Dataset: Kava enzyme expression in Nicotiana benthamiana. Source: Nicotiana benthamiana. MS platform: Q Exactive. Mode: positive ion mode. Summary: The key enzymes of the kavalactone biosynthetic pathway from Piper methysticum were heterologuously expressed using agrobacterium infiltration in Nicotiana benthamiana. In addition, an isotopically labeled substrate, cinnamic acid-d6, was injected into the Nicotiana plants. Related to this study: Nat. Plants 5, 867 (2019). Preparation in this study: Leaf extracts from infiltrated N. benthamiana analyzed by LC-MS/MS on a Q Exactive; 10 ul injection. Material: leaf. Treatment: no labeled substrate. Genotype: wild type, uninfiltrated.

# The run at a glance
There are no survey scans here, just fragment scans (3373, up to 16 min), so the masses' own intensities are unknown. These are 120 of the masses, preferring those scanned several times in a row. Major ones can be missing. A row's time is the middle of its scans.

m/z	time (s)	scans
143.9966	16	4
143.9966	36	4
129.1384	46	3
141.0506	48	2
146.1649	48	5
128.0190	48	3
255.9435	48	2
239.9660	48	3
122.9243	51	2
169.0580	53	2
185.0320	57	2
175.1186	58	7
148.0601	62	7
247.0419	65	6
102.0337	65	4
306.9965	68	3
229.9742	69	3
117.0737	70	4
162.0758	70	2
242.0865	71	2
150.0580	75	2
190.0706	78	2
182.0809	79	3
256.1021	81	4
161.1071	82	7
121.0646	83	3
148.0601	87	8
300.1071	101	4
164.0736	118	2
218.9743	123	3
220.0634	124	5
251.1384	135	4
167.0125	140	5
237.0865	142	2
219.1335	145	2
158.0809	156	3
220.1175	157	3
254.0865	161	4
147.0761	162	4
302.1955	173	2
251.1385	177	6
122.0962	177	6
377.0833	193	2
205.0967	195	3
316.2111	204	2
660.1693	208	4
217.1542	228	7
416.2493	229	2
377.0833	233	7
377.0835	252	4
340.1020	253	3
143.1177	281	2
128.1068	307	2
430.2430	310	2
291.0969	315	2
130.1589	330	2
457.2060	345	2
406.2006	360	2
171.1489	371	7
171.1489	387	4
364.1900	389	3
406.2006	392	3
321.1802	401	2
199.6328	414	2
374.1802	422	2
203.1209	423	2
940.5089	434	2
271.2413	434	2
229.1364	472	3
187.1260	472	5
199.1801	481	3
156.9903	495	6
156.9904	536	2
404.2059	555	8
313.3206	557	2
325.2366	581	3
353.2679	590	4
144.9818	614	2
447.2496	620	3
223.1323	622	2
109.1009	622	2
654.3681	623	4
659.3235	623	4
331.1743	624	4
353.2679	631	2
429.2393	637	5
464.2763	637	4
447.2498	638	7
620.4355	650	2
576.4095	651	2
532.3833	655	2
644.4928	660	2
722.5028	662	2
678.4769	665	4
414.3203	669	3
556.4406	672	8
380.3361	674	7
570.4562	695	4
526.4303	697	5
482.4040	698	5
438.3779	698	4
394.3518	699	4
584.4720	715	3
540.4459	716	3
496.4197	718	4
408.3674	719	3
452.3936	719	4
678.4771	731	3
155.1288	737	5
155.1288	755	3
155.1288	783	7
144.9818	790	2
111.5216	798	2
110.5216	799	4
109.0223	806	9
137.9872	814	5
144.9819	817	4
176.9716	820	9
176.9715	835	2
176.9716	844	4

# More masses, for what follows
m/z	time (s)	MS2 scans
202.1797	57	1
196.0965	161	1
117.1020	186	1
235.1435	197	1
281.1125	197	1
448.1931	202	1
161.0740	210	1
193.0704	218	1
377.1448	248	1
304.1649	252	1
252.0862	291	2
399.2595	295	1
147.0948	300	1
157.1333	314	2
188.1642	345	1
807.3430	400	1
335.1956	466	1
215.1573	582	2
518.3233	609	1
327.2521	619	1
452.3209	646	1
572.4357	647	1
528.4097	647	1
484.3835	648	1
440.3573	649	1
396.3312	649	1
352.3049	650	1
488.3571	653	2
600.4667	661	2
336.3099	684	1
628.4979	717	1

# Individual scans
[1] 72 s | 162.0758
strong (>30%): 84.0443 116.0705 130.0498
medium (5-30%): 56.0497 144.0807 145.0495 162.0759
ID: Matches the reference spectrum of Glutamic acid gamma methyl ester. Formula C6H11NO4, ion [M+H]+, structure COC(=O)CCC(N)C(=O)O.

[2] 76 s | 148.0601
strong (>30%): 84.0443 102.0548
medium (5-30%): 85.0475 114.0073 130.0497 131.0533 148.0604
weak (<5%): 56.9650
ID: Neutral formula C5H9NO4 ([M+H]+); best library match glutamic acid, SMILES NC(CCC(=O)O)C(=O)O. Belongs to Organic acids and derivatives / Carboxylic acids and derivatives.

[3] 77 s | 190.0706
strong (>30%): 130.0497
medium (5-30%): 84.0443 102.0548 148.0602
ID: [M+H]+, C7H11NO5, CC(O)=NC(CCC(=O)O)C(=O)O, N-acetyl-dl-glutamic acid [level 2] Stereochemistry is not determined. (Carboxylic acids and derivatives)

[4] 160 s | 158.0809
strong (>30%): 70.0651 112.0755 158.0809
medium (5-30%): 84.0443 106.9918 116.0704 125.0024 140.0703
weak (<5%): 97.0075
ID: Precursor loses C2H2O to 116.0704, CH2O2 to 112.0755. Likely N-acetylproline, CC(=O)N1CCCC1C(=O)O (C7H11NO3, [M+H]+). Confidence 0.82. Likely class: Carboxylic acids and derivatives.
Candidates for C7H11NO3 [M+H]+, with the chance of each: N-acetylproline, CC(=O)N1CCCC1C(=O)O 0.82; other 0.18

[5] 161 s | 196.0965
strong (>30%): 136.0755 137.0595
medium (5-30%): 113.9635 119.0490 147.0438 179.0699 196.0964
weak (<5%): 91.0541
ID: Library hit: Tyrosine methyl ester; C10H13NO3; [M+H]+; COC(=O)C(N)Cc1ccc(O)cc1. Isomers are not excluded. Belongs to Organic acids and derivatives > Carboxylic acids and derivatives.

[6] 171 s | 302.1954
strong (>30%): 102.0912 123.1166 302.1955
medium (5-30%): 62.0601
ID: Tentatively CC1(C)CC(OC(=O)CCC(=O)O)CC(C)(C)N1CCO (C15H27NO5, [M+H]+). Confidence 0.65.
Candidates for C15H27NO5 [M+H]+, with the chance of each: CC1(C)CC(OC(=O)CCC(=O)O)CC(C)(C)N1CCO 0.65; CC1(C)CC(O)CC(C)(C)N1CCOC(=O)CCC(=O)O 0.05; CCON1C(C)(C)CC(OC(=O)CCC(=O)O)CC1(C)C 0.04; CC(O)N1C(C)(C)CC(OC(=O)CCC(=O)O)CC1(C)C 0.03; other 0.23

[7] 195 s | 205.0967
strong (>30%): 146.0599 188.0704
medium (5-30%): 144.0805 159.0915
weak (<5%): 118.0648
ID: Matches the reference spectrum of Tryptophan. Formula C11H12N2O2, ion [M+H]+, structure NC(Cc1c[nH]c2ccccc12)C(=O)O. The spectrum does not separate it from O=C(O)CNCc1c[nH]c2ccccc12. Belongs to Indoles and derivatives.

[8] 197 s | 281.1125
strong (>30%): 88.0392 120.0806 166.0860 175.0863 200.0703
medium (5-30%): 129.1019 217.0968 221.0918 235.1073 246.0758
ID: Neutral formula C13H16N2O5 ([M+H]+); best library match Asp-Phe, SMILES NC(CC(=O)O)C(=O)NC(Cc1ccccc1)C(=O)O. Stereochemistry is not determined. Belongs to Organic acids and derivatives / Carboxylic acids and derivatives.

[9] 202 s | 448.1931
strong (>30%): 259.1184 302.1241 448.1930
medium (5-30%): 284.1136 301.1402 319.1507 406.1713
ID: Tentatively NC1=NC2NCC(CNc3ccc(C(=O)NC(CCC(=O)O)C(=O)O)cc3)NC2C(=O)N1 (C19H25N7O6, [M+H]+). Confidence 0.60. Likely class: Carboxylic acids and derivatives.
Candidates for C19H25N7O6 [M+H]+, with the chance of each: NC1=NC2NCC(CNc3ccc(C(=O)NC(CCC(=O)O)C(=O)O)cc3)NC2C(=O)N1 0.60; other 0.40

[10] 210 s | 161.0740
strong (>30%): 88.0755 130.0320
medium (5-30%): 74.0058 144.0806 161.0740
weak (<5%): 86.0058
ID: Precursor loses CH5N to 130.0320. Likely N-methylmorpholine-4-carbothioamide, CNC(=S)N1CCOCC1 (C6H12N2OS, [M+H]+). Confidence 0.72. Likely class: Oxazinanes.
Candidates for C6H12N2OS [M+H]+, with the chance of each: N-methylmorpholine-4-carbothioamide, CNC(=S)N1CCOCC1 0.72; other 0.28

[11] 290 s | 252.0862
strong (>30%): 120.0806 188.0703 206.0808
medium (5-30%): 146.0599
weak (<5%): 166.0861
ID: Precursor loses CH2O2 to 206.0808, CH2O2 + H2O to 188.0703. Likely n-carboxyacetyl-d-phenylalanine, O=C(O)CC(=O)NC(Cc1ccccc1)C(=O)O (C12H13NO5, [M+H]+). Confidence 0.75. Likely class: Carboxylic acids and derivatives.
Candidates for C12H13NO5 [M+H]+, with the chance of each: n-carboxyacetyl-d-phenylalanine, O=C(O)CC(=O)NC(Cc1ccccc1)C(=O)O 0.75; other 0.25

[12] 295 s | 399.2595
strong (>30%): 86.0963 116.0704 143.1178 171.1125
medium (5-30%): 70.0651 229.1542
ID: Tentatively Ile-Gly-Leu-Pro, CCC(C)C(N)C(=O)NCC(=O)NC(CC(C)C)C(=O)N1CCCC1C(=O)O or a related isomer (C19H34N4O5, [M+H]+). Confidence 0.52.

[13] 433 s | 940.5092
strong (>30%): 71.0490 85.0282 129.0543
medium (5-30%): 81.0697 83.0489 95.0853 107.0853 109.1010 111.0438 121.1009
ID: Hexsose-deoxyHexose + Hexsose-deoxyHexose + C20H32, C=CC(C)(CCC=C(C)CCC=C(C)CCC=C(C)COC1OC(COC2OC(C)C(O)C(O)C2O)C(O)C(O)C1O)OC1OC(CO)C(OC2OC(C)C(O)C(O)C2O)C(O)C1O or a close isomer (C44H74O20, [M+NH4]+). Confidence 0.96. Likely class: Prenol lipids.

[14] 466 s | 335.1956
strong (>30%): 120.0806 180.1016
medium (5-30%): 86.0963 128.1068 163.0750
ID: Tentatively COC(=O)C(Cc1ccccc1)NC(=O)C(CC(C)C)NC(C)=O or a related isomer (C18H26N2O4, [M+H]+). Confidence 0.63. Likely class: Carboxylic acids and derivatives.

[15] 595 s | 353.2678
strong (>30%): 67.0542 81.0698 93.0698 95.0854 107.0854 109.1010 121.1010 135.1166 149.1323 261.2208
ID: Lipid MG 18:3 (C21H36O4, [M+H]+); chains and positions are not fixed. Confidence 0.93.

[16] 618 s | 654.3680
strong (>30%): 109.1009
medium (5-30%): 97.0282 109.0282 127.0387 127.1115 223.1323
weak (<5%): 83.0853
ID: Tentatively CCC(C)CCCC(=O)OC1C(OC2(CO)OC(COC(C)=O)C(O)C2O)OC(CO)C(O)C1OC(=O)CCCC(C)CC or a related isomer (C30H52O14, [M+NH4]+). Confidence 0.52. Likely class: Saccharolipids.
Candidates for C30H52O14 [M+NH4]+, with the chance of each: CCC(C)CCCC(=O)OC1C(OC2(CO)OC(COC(C)=O)C(O)C2O)OC(CO)C(O)C1OC(=O)CCCC(C)CC 0.13; other 0.87

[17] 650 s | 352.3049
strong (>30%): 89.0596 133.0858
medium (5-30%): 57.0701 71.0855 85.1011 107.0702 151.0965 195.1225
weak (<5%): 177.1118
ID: Tentatively 2-[2-[2-(2-decoxyethoxy)ethoxy]ethoxy]ethanol, CCCCCCCCCCOCCOCCOCCOCCO or a related isomer (C18H38O5, [M+NH4]+). Confidence 0.58. Likely class: Organooxygen compounds.

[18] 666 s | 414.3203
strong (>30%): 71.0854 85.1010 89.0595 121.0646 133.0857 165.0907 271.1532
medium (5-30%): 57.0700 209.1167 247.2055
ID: Tentatively nonoxynol 4, CCCCCCCCCc1ccc(OCCOCCOCCOCCO)cc1 or a related isomer (C23H40O5, [M+NH4]+). Confidence 0.51.

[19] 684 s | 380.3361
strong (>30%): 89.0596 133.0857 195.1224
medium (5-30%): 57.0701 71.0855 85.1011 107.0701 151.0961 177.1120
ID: Likely 3,6,9,12-Tetraoxatetracosan-1-ol, CCCCCCCCCCCCOCCOCCOCCOCCO or a close isomer (C20H42O5, [M+NH4]+). Confidence 0.81. Likely class: Organooxygen compounds.

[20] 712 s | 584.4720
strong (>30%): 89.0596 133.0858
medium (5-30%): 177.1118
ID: Tentatively CCCCCCCCCCCCCCOCCOCCOCCOCCOCCOCCOCCOCCO or a related isomer (C30H62O9, [M+NH4]+). Confidence 0.60. Likely class: Organooxygen compounds.

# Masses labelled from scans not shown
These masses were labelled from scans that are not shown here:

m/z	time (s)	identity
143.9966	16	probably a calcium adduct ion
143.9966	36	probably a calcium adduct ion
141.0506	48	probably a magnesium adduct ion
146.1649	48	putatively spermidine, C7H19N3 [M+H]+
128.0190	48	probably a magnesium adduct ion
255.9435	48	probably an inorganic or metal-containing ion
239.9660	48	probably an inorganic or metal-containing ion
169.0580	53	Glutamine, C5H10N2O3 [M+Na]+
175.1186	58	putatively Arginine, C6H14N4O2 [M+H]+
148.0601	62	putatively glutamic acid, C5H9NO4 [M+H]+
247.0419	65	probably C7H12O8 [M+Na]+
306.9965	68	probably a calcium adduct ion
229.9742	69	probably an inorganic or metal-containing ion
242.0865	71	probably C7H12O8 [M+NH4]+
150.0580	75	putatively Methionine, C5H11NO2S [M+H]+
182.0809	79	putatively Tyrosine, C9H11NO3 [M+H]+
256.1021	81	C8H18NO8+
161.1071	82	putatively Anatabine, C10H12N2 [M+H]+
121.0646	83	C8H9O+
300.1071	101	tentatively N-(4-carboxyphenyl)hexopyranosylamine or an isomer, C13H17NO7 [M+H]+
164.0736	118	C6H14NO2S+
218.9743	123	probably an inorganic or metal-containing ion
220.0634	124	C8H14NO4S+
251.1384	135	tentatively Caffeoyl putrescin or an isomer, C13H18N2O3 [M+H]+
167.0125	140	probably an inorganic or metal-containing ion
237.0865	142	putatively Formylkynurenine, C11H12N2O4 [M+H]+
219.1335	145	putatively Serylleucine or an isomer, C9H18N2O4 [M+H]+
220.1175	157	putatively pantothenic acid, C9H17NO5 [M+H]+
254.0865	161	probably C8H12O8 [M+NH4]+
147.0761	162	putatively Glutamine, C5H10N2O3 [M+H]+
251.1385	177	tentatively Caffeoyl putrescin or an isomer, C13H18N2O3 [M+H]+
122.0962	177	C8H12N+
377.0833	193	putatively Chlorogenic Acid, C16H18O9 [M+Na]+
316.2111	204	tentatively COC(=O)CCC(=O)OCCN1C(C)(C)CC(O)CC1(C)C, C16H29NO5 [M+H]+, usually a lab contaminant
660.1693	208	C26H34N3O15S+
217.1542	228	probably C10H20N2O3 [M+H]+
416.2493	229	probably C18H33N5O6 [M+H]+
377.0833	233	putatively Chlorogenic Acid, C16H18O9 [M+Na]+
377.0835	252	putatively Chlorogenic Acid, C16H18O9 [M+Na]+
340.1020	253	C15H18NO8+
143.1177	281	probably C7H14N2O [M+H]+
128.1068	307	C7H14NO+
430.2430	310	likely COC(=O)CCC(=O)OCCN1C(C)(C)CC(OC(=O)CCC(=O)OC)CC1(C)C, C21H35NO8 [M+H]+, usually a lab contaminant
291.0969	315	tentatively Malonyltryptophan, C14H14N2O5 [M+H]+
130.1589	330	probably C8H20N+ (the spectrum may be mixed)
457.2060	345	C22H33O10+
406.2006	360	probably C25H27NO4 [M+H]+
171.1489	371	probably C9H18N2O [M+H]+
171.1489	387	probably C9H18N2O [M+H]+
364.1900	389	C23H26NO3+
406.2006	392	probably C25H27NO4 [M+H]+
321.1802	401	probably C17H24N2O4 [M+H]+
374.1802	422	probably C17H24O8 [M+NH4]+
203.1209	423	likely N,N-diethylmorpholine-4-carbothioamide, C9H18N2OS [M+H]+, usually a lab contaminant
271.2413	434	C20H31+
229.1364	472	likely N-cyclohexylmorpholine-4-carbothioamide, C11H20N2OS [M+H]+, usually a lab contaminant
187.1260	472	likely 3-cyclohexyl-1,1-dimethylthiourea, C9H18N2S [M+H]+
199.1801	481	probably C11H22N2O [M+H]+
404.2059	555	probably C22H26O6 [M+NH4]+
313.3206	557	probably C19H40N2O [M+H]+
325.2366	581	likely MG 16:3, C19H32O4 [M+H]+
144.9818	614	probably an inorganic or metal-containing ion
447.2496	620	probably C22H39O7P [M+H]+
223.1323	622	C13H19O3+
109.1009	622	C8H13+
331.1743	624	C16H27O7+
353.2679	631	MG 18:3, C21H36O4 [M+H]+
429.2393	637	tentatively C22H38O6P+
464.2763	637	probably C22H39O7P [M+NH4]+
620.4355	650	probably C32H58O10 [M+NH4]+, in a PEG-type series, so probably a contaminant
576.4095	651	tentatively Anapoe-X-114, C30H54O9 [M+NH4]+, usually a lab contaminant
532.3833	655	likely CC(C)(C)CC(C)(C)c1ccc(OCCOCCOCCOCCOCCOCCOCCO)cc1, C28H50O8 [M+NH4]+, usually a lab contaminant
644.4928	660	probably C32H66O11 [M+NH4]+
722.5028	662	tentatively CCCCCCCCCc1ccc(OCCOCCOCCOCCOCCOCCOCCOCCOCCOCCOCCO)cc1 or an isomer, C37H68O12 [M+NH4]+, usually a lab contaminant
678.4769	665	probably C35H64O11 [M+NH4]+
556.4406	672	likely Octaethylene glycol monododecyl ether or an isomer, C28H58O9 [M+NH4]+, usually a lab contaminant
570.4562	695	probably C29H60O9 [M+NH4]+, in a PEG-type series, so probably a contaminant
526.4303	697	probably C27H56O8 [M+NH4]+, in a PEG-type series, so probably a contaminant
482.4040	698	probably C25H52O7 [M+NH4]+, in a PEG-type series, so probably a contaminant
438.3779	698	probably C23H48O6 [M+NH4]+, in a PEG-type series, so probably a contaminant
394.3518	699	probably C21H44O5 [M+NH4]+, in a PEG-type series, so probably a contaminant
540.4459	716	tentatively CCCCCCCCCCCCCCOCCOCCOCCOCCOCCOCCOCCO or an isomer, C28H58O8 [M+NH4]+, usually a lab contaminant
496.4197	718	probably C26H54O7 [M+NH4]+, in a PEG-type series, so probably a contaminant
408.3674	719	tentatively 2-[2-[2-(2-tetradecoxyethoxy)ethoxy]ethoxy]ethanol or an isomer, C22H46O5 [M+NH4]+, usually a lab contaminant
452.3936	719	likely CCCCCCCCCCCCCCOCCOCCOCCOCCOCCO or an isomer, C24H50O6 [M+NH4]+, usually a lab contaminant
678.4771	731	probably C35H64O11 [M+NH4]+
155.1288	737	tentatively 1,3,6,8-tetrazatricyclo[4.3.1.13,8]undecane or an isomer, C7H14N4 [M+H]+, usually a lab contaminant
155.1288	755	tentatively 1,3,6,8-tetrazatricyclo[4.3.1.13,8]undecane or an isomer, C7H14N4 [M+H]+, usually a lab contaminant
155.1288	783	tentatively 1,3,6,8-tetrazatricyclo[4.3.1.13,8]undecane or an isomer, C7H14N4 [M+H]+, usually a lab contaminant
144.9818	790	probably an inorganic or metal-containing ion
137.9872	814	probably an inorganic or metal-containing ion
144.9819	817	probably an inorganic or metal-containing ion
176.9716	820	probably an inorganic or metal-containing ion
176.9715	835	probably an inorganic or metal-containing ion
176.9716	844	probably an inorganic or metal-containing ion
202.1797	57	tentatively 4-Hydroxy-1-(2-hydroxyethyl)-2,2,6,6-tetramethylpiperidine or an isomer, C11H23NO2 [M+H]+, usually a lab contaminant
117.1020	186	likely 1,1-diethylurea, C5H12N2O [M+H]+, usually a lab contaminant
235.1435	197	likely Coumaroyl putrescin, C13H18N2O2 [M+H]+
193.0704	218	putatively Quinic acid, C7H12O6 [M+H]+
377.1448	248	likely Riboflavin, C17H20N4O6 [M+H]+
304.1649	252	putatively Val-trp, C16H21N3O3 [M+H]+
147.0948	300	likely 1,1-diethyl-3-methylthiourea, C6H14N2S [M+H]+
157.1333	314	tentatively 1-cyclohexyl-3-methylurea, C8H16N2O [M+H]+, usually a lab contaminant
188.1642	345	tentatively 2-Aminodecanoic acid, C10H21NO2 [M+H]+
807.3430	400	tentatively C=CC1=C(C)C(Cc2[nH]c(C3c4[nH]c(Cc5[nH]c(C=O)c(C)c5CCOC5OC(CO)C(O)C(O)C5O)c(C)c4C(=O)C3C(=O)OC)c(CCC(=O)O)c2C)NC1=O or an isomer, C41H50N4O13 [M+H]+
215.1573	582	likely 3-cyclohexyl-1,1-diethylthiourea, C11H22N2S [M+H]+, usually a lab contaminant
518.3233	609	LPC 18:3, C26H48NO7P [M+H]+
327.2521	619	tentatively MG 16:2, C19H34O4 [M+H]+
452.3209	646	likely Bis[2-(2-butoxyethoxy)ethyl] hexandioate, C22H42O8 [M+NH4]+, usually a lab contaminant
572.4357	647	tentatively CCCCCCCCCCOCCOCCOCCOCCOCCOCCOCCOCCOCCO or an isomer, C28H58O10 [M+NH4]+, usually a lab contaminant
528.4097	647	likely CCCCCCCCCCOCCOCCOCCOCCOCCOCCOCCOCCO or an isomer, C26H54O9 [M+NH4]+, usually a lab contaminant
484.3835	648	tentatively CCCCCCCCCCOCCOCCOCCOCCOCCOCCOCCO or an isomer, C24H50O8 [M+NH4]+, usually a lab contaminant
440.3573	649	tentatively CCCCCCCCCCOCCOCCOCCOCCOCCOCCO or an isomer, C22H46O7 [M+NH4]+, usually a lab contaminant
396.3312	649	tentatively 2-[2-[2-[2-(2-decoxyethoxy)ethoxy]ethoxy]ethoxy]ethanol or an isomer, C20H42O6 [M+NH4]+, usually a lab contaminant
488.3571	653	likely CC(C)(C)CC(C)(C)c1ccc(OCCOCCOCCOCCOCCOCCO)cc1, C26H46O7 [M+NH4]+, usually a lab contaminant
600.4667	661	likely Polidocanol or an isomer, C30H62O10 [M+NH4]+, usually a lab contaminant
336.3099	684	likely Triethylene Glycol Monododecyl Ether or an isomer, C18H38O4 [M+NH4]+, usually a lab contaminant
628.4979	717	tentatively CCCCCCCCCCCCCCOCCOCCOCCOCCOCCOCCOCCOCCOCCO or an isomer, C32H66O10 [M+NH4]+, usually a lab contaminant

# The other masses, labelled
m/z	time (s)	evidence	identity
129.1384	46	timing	probably [M+H-NH3]+ of the molecule that gives 146.1649 (putatively spermidine)
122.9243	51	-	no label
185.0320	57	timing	probably [M+K]+ of the molecule that gives 169.0580 (Glutamine)
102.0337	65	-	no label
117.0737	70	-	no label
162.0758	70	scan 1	putatively Glutamic acid gamma methyl ester, C6H11NO4 [M+H]+
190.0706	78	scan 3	putatively N-acetyl-dl-glutamic acid, C7H11NO5 [M+H]+
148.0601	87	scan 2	putatively glutamic acid, C5H9NO4 [M+H]+
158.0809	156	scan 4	likely N-acetylproline, C7H11NO3 [M+H]+
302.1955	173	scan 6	tentatively CC1(C)CC(OC(=O)CCC(=O)O)CC(C)(C)N1CCO, C15H27NO5 [M+H]+, usually a lab contaminant
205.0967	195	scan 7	putatively Tryptophan or an isomer, C11H12N2O2 [M+H]+
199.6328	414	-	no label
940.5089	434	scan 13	Hexsose-deoxyHexose + Hexsose-deoxyHexose + C20H32 or an isomer, C44H74O20 [M+NH4]+
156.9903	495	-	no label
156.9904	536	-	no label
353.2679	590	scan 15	MG 18:3, C21H36O4 [M+H]+
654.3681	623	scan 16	tentatively CCC(C)CCCC(=O)OC1C(OC2(CO)OC(COC(C)=O)C(O)C2O)OC(CO)C(O)C1OC(=O)CCCC(C)CC or an isomer, C30H52O14 [M+NH4]+
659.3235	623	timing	probably [M+Na]+ of the molecule that gives 654.3681 (C30H52O14)
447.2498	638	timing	probably [M+H]+ of the molecule that gives 464.2763 (C22H39O7P)
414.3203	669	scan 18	tentatively nonoxynol 4 or an isomer, C23H40O5 [M+NH4]+, usually a lab contaminant
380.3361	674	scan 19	likely 3,6,9,12-Tetraoxatetracosan-1-ol or an isomer, C20H42O5 [M+NH4]+, usually a lab contaminant
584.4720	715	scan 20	tentatively CCCCCCCCCCCCCCOCCOCCOCCOCCOCCOCCOCCOCCO or an isomer, C30H62O9 [M+NH4]+, usually a lab contaminant
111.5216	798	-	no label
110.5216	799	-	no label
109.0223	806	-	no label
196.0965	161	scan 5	putatively Tyrosine methyl ester, C10H13NO3 [M+H]+
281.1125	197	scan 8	putatively Asp-Phe, C13H16N2O5 [M+H]+
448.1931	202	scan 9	tentatively NC1=NC2NCC(CNc3ccc(C(=O)NC(CCC(=O)O)C(=O)O)cc3)NC2C(=O)N1, C19H25N7O6 [M+H]+
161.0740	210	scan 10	likely N-methylmorpholine-4-carbothioamide, C6H12N2OS [M+H]+
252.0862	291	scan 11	likely n-carboxyacetyl-d-phenylalanine, C12H13NO5 [M+H]+
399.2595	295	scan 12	tentatively Ile-Gly-Leu-Pro or an isomer, C19H34N4O5 [M+H]+
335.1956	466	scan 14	tentatively COC(=O)C(Cc1ccccc1)NC(=O)C(CC(C)C)NC(C)=O or an isomer, C18H26N2O4 [M+H]+
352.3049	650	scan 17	tentatively 2-[2-[2-(2-decoxyethoxy)ethoxy]ethoxy]ethanol or an isomer, C18H38O5 [M+NH4]+, usually a lab contaminant

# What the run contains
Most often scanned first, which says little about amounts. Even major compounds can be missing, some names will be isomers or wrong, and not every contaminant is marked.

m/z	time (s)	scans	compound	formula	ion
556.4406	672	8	likely Octaethylene glycol monododecyl ether or an isomer, usually a lab contaminant	C28H58O9	[M+NH4]+
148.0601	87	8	putatively glutamic acid	C5H9NO4	[M+H]+
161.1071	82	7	putatively Anatabine	C10H12N2	[M+H]+
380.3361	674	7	likely 3,6,9,12-Tetraoxatetracosan-1-ol or an isomer, usually a lab contaminant	C20H42O5	[M+NH4]+
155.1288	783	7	tentatively 1,3,6,8-tetrazatricyclo[4.3.1.13,8]undecane or an isomer, usually a lab contaminant	C7H14N4	[M+H]+
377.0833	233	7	putatively Chlorogenic Acid	C16H18O9	[M+Na]+
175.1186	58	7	putatively Arginine	C6H14N4O2	[M+H]+
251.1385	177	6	tentatively Caffeoyl putrescin or an isomer	C13H18N2O3	[M+H]+
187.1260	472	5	likely 3-cyclohexyl-1,1-dimethylthiourea	C9H18N2S	[M+H]+
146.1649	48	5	putatively spermidine	C7H19N3	[M+H]+
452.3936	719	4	likely CCCCCCCCCCCCCCOCCOCCOCCOCCOCCO or an isomer, usually a lab contaminant	C24H50O6	[M+NH4]+
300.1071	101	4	tentatively N-(4-carboxyphenyl)hexopyranosylamine or an isomer	C13H17NO7	[M+H]+
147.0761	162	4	putatively Glutamine	C5H10N2O3	[M+H]+
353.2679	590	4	MG 18:3	C21H36O4	[M+H]+
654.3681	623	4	tentatively CCC(C)CCCC(=O)OC1C(OC2(CO)OC(COC(C)=O)C(O)C2O)OC(CO)C(O)C1OC(=O)CCCC(C)CC or an isomer	C30H52O14	[M+NH4]+
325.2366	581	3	likely MG 16:3	C19H32O4	[M+H]+
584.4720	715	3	tentatively CCCCCCCCCCCCCCOCCOCCOCCOCCOCCOCCOCCOCCO or an isomer, usually a lab contaminant	C30H62O9	[M+NH4]+
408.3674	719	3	tentatively 2-[2-[2-(2-tetradecoxyethoxy)ethoxy]ethoxy]ethanol or an isomer, usually a lab contaminant	C22H46O5	[M+NH4]+
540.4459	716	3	tentatively CCCCCCCCCCCCCCOCCOCCOCCOCCOCCOCCOCCO or an isomer, usually a lab contaminant	C28H58O8	[M+NH4]+
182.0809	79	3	putatively Tyrosine	C9H11NO3	[M+H]+
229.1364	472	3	likely N-cyclohexylmorpholine-4-carbothioamide, usually a lab contaminant	C11H20N2OS	[M+H]+
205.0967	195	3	putatively Tryptophan or an isomer	C11H12N2O2	[M+H]+
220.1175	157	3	putatively pantothenic acid	C9H17NO5	[M+H]+
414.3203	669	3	tentatively nonoxynol 4 or an isomer, usually a lab contaminant	C23H40O5	[M+NH4]+
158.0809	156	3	likely N-acetylproline	C7H11NO3	[M+H]+
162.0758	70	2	putatively Glutamic acid gamma methyl ester	C6H11NO4	[M+H]+
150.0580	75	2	putatively Methionine	C5H11NO2S	[M+H]+
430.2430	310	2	likely COC(=O)CCC(=O)OCCN1C(C)(C)CC(OC(=O)CCC(=O)OC)CC1(C)C, usually a lab contaminant	C21H35NO8	[M+H]+
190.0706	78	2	putatively N-acetyl-dl-glutamic acid	C7H11NO5	[M+H]+
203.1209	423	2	likely N,N-diethylmorpholine-4-carbothioamide, usually a lab contaminant	C9H18N2OS	[M+H]+
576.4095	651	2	tentatively Anapoe-X-114, usually a lab contaminant	C30H54O9	[M+NH4]+
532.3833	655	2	likely CC(C)(C)CC(C)(C)c1ccc(OCCOCCOCCOCCOCCOCCOCCO)cc1, usually a lab contaminant	C28H50O8	[M+NH4]+
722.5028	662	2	tentatively CCCCCCCCCc1ccc(OCCOCCOCCOCCOCCOCCOCCOCCOCCOCCOCCO)cc1 or an isomer, usually a lab contaminant	C37H68O12	[M+NH4]+
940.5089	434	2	Hexsose-deoxyHexose + Hexsose-deoxyHexose + C20H32 or an isomer	C44H74O20	[M+NH4]+
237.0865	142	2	putatively Formylkynurenine	C11H12N2O4	[M+H]+
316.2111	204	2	tentatively COC(=O)CCC(=O)OCCN1C(C)(C)CC(O)CC1(C)C, usually a lab contaminant	C16H29NO5	[M+H]+
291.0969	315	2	tentatively Malonyltryptophan	C14H14N2O5	[M+H]+
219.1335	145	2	putatively Serylleucine or an isomer	C9H18N2O4	[M+H]+
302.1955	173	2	tentatively CC1(C)CC(OC(=O)CCC(=O)O)CC(C)(C)N1CCO, usually a lab contaminant	C15H27NO5	[M+H]+
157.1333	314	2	tentatively 1-cyclohexyl-3-methylurea, usually a lab contaminant	C8H16N2O	[M+H]+
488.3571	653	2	likely CC(C)(C)CC(C)(C)c1ccc(OCCOCCOCCOCCOCCOCCO)cc1, usually a lab contaminant	C26H46O7	[M+NH4]+
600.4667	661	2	likely Polidocanol or an isomer, usually a lab contaminant	C30H62O10	[M+NH4]+
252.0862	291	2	likely n-carboxyacetyl-d-phenylalanine	C12H13NO5	[M+H]+
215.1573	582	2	likely 3-cyclohexyl-1,1-diethylthiourea, usually a lab contaminant	C11H22N2S	[M+H]+
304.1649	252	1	putatively Val-trp	C16H21N3O3	[M+H]+
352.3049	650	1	tentatively 2-[2-[2-(2-decoxyethoxy)ethoxy]ethoxy]ethanol or an isomer, usually a lab contaminant	C18H38O5	[M+NH4]+
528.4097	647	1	likely CCCCCCCCCCOCCOCCOCCOCCOCCOCCOCCOCCO or an isomer, usually a lab contaminant	C26H54O9	[M+NH4]+
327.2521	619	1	tentatively MG 16:2	C19H34O4	[M+H]+
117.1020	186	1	likely 1,1-diethylurea, usually a lab contaminant	C5H12N2O	[M+H]+
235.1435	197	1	likely Coumaroyl putrescin	C13H18N2O2	[M+H]+
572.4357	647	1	tentatively CCCCCCCCCCOCCOCCOCCOCCOCCOCCOCCOCCOCCO or an isomer, usually a lab contaminant	C28H58O10	[M+NH4]+
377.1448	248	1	likely Riboflavin	C17H20N4O6	[M+H]+
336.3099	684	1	likely Triethylene Glycol Monododecyl Ether or an isomer, usually a lab contaminant	C18H38O4	[M+NH4]+
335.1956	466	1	tentatively COC(=O)C(Cc1ccccc1)NC(=O)C(CC(C)C)NC(C)=O or an isomer	C18H26N2O4	[M+H]+
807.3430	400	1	tentatively C=CC1=C(C)C(Cc2[nH]c(C3c4[nH]c(Cc5[nH]c(C=O)c(C)c5CCOC5OC(CO)C(O)C(O)C5O)c(C)c4C(=O)C3C(=O)OC)c(CCC(=O)O)c2C)NC1=O or an isomer	C41H50N4O13	[M+H]+
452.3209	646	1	likely Bis[2-(2-butoxyethoxy)ethyl] hexandioate, usually a lab contaminant	C22H42O8	[M+NH4]+
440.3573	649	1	tentatively CCCCCCCCCCOCCOCCOCCOCCOCCOCCO or an isomer, usually a lab contaminant	C22H46O7	[M+NH4]+
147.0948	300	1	likely 1,1-diethyl-3-methylthiourea	C6H14N2S	[M+H]+
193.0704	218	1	putatively Quinic acid	C7H12O6	[M+H]+
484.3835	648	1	tentatively CCCCCCCCCCOCCOCCOCCOCCOCCOCCOCCO or an isomer, usually a lab contaminant	C24H50O8	[M+NH4]+
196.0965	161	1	putatively Tyrosine methyl ester	C10H13NO3	[M+H]+
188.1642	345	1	tentatively 2-Aminodecanoic acid	C10H21NO2	[M+H]+
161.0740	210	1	likely N-methylmorpholine-4-carbothioamide	C6H12N2OS	[M+H]+
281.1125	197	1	putatively Asp-Phe	C13H16N2O5	[M+H]+
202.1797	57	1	tentatively 4-Hydroxy-1-(2-hydroxyethyl)-2,2,6,6-tetramethylpiperidine or an isomer, usually a lab contaminant	C11H23NO2	[M+H]+
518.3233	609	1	LPC 18:3	C26H48NO7P	[M+H]+
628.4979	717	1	tentatively CCCCCCCCCCCCCCOCCOCCOCCOCCOCCOCCOCCOCCOCCO or an isomer, usually a lab contaminant	C32H66O10	[M+NH4]+
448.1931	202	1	tentatively NC1=NC2NCC(CNc3ccc(C(=O)NC(CCC(=O)O)C(=O)O)cc3)NC2C(=O)N1	C19H25N7O6	[M+H]+
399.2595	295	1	tentatively Ile-Gly-Leu-Pro or an isomer	C19H34N4O5	[M+H]+
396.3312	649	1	tentatively 2-[2-[2-[2-(2-decoxyethoxy)ethoxy]ethoxy]ethoxy]ethanol or an isomer, usually a lab contaminant	C20H42O6	[M+NH4]+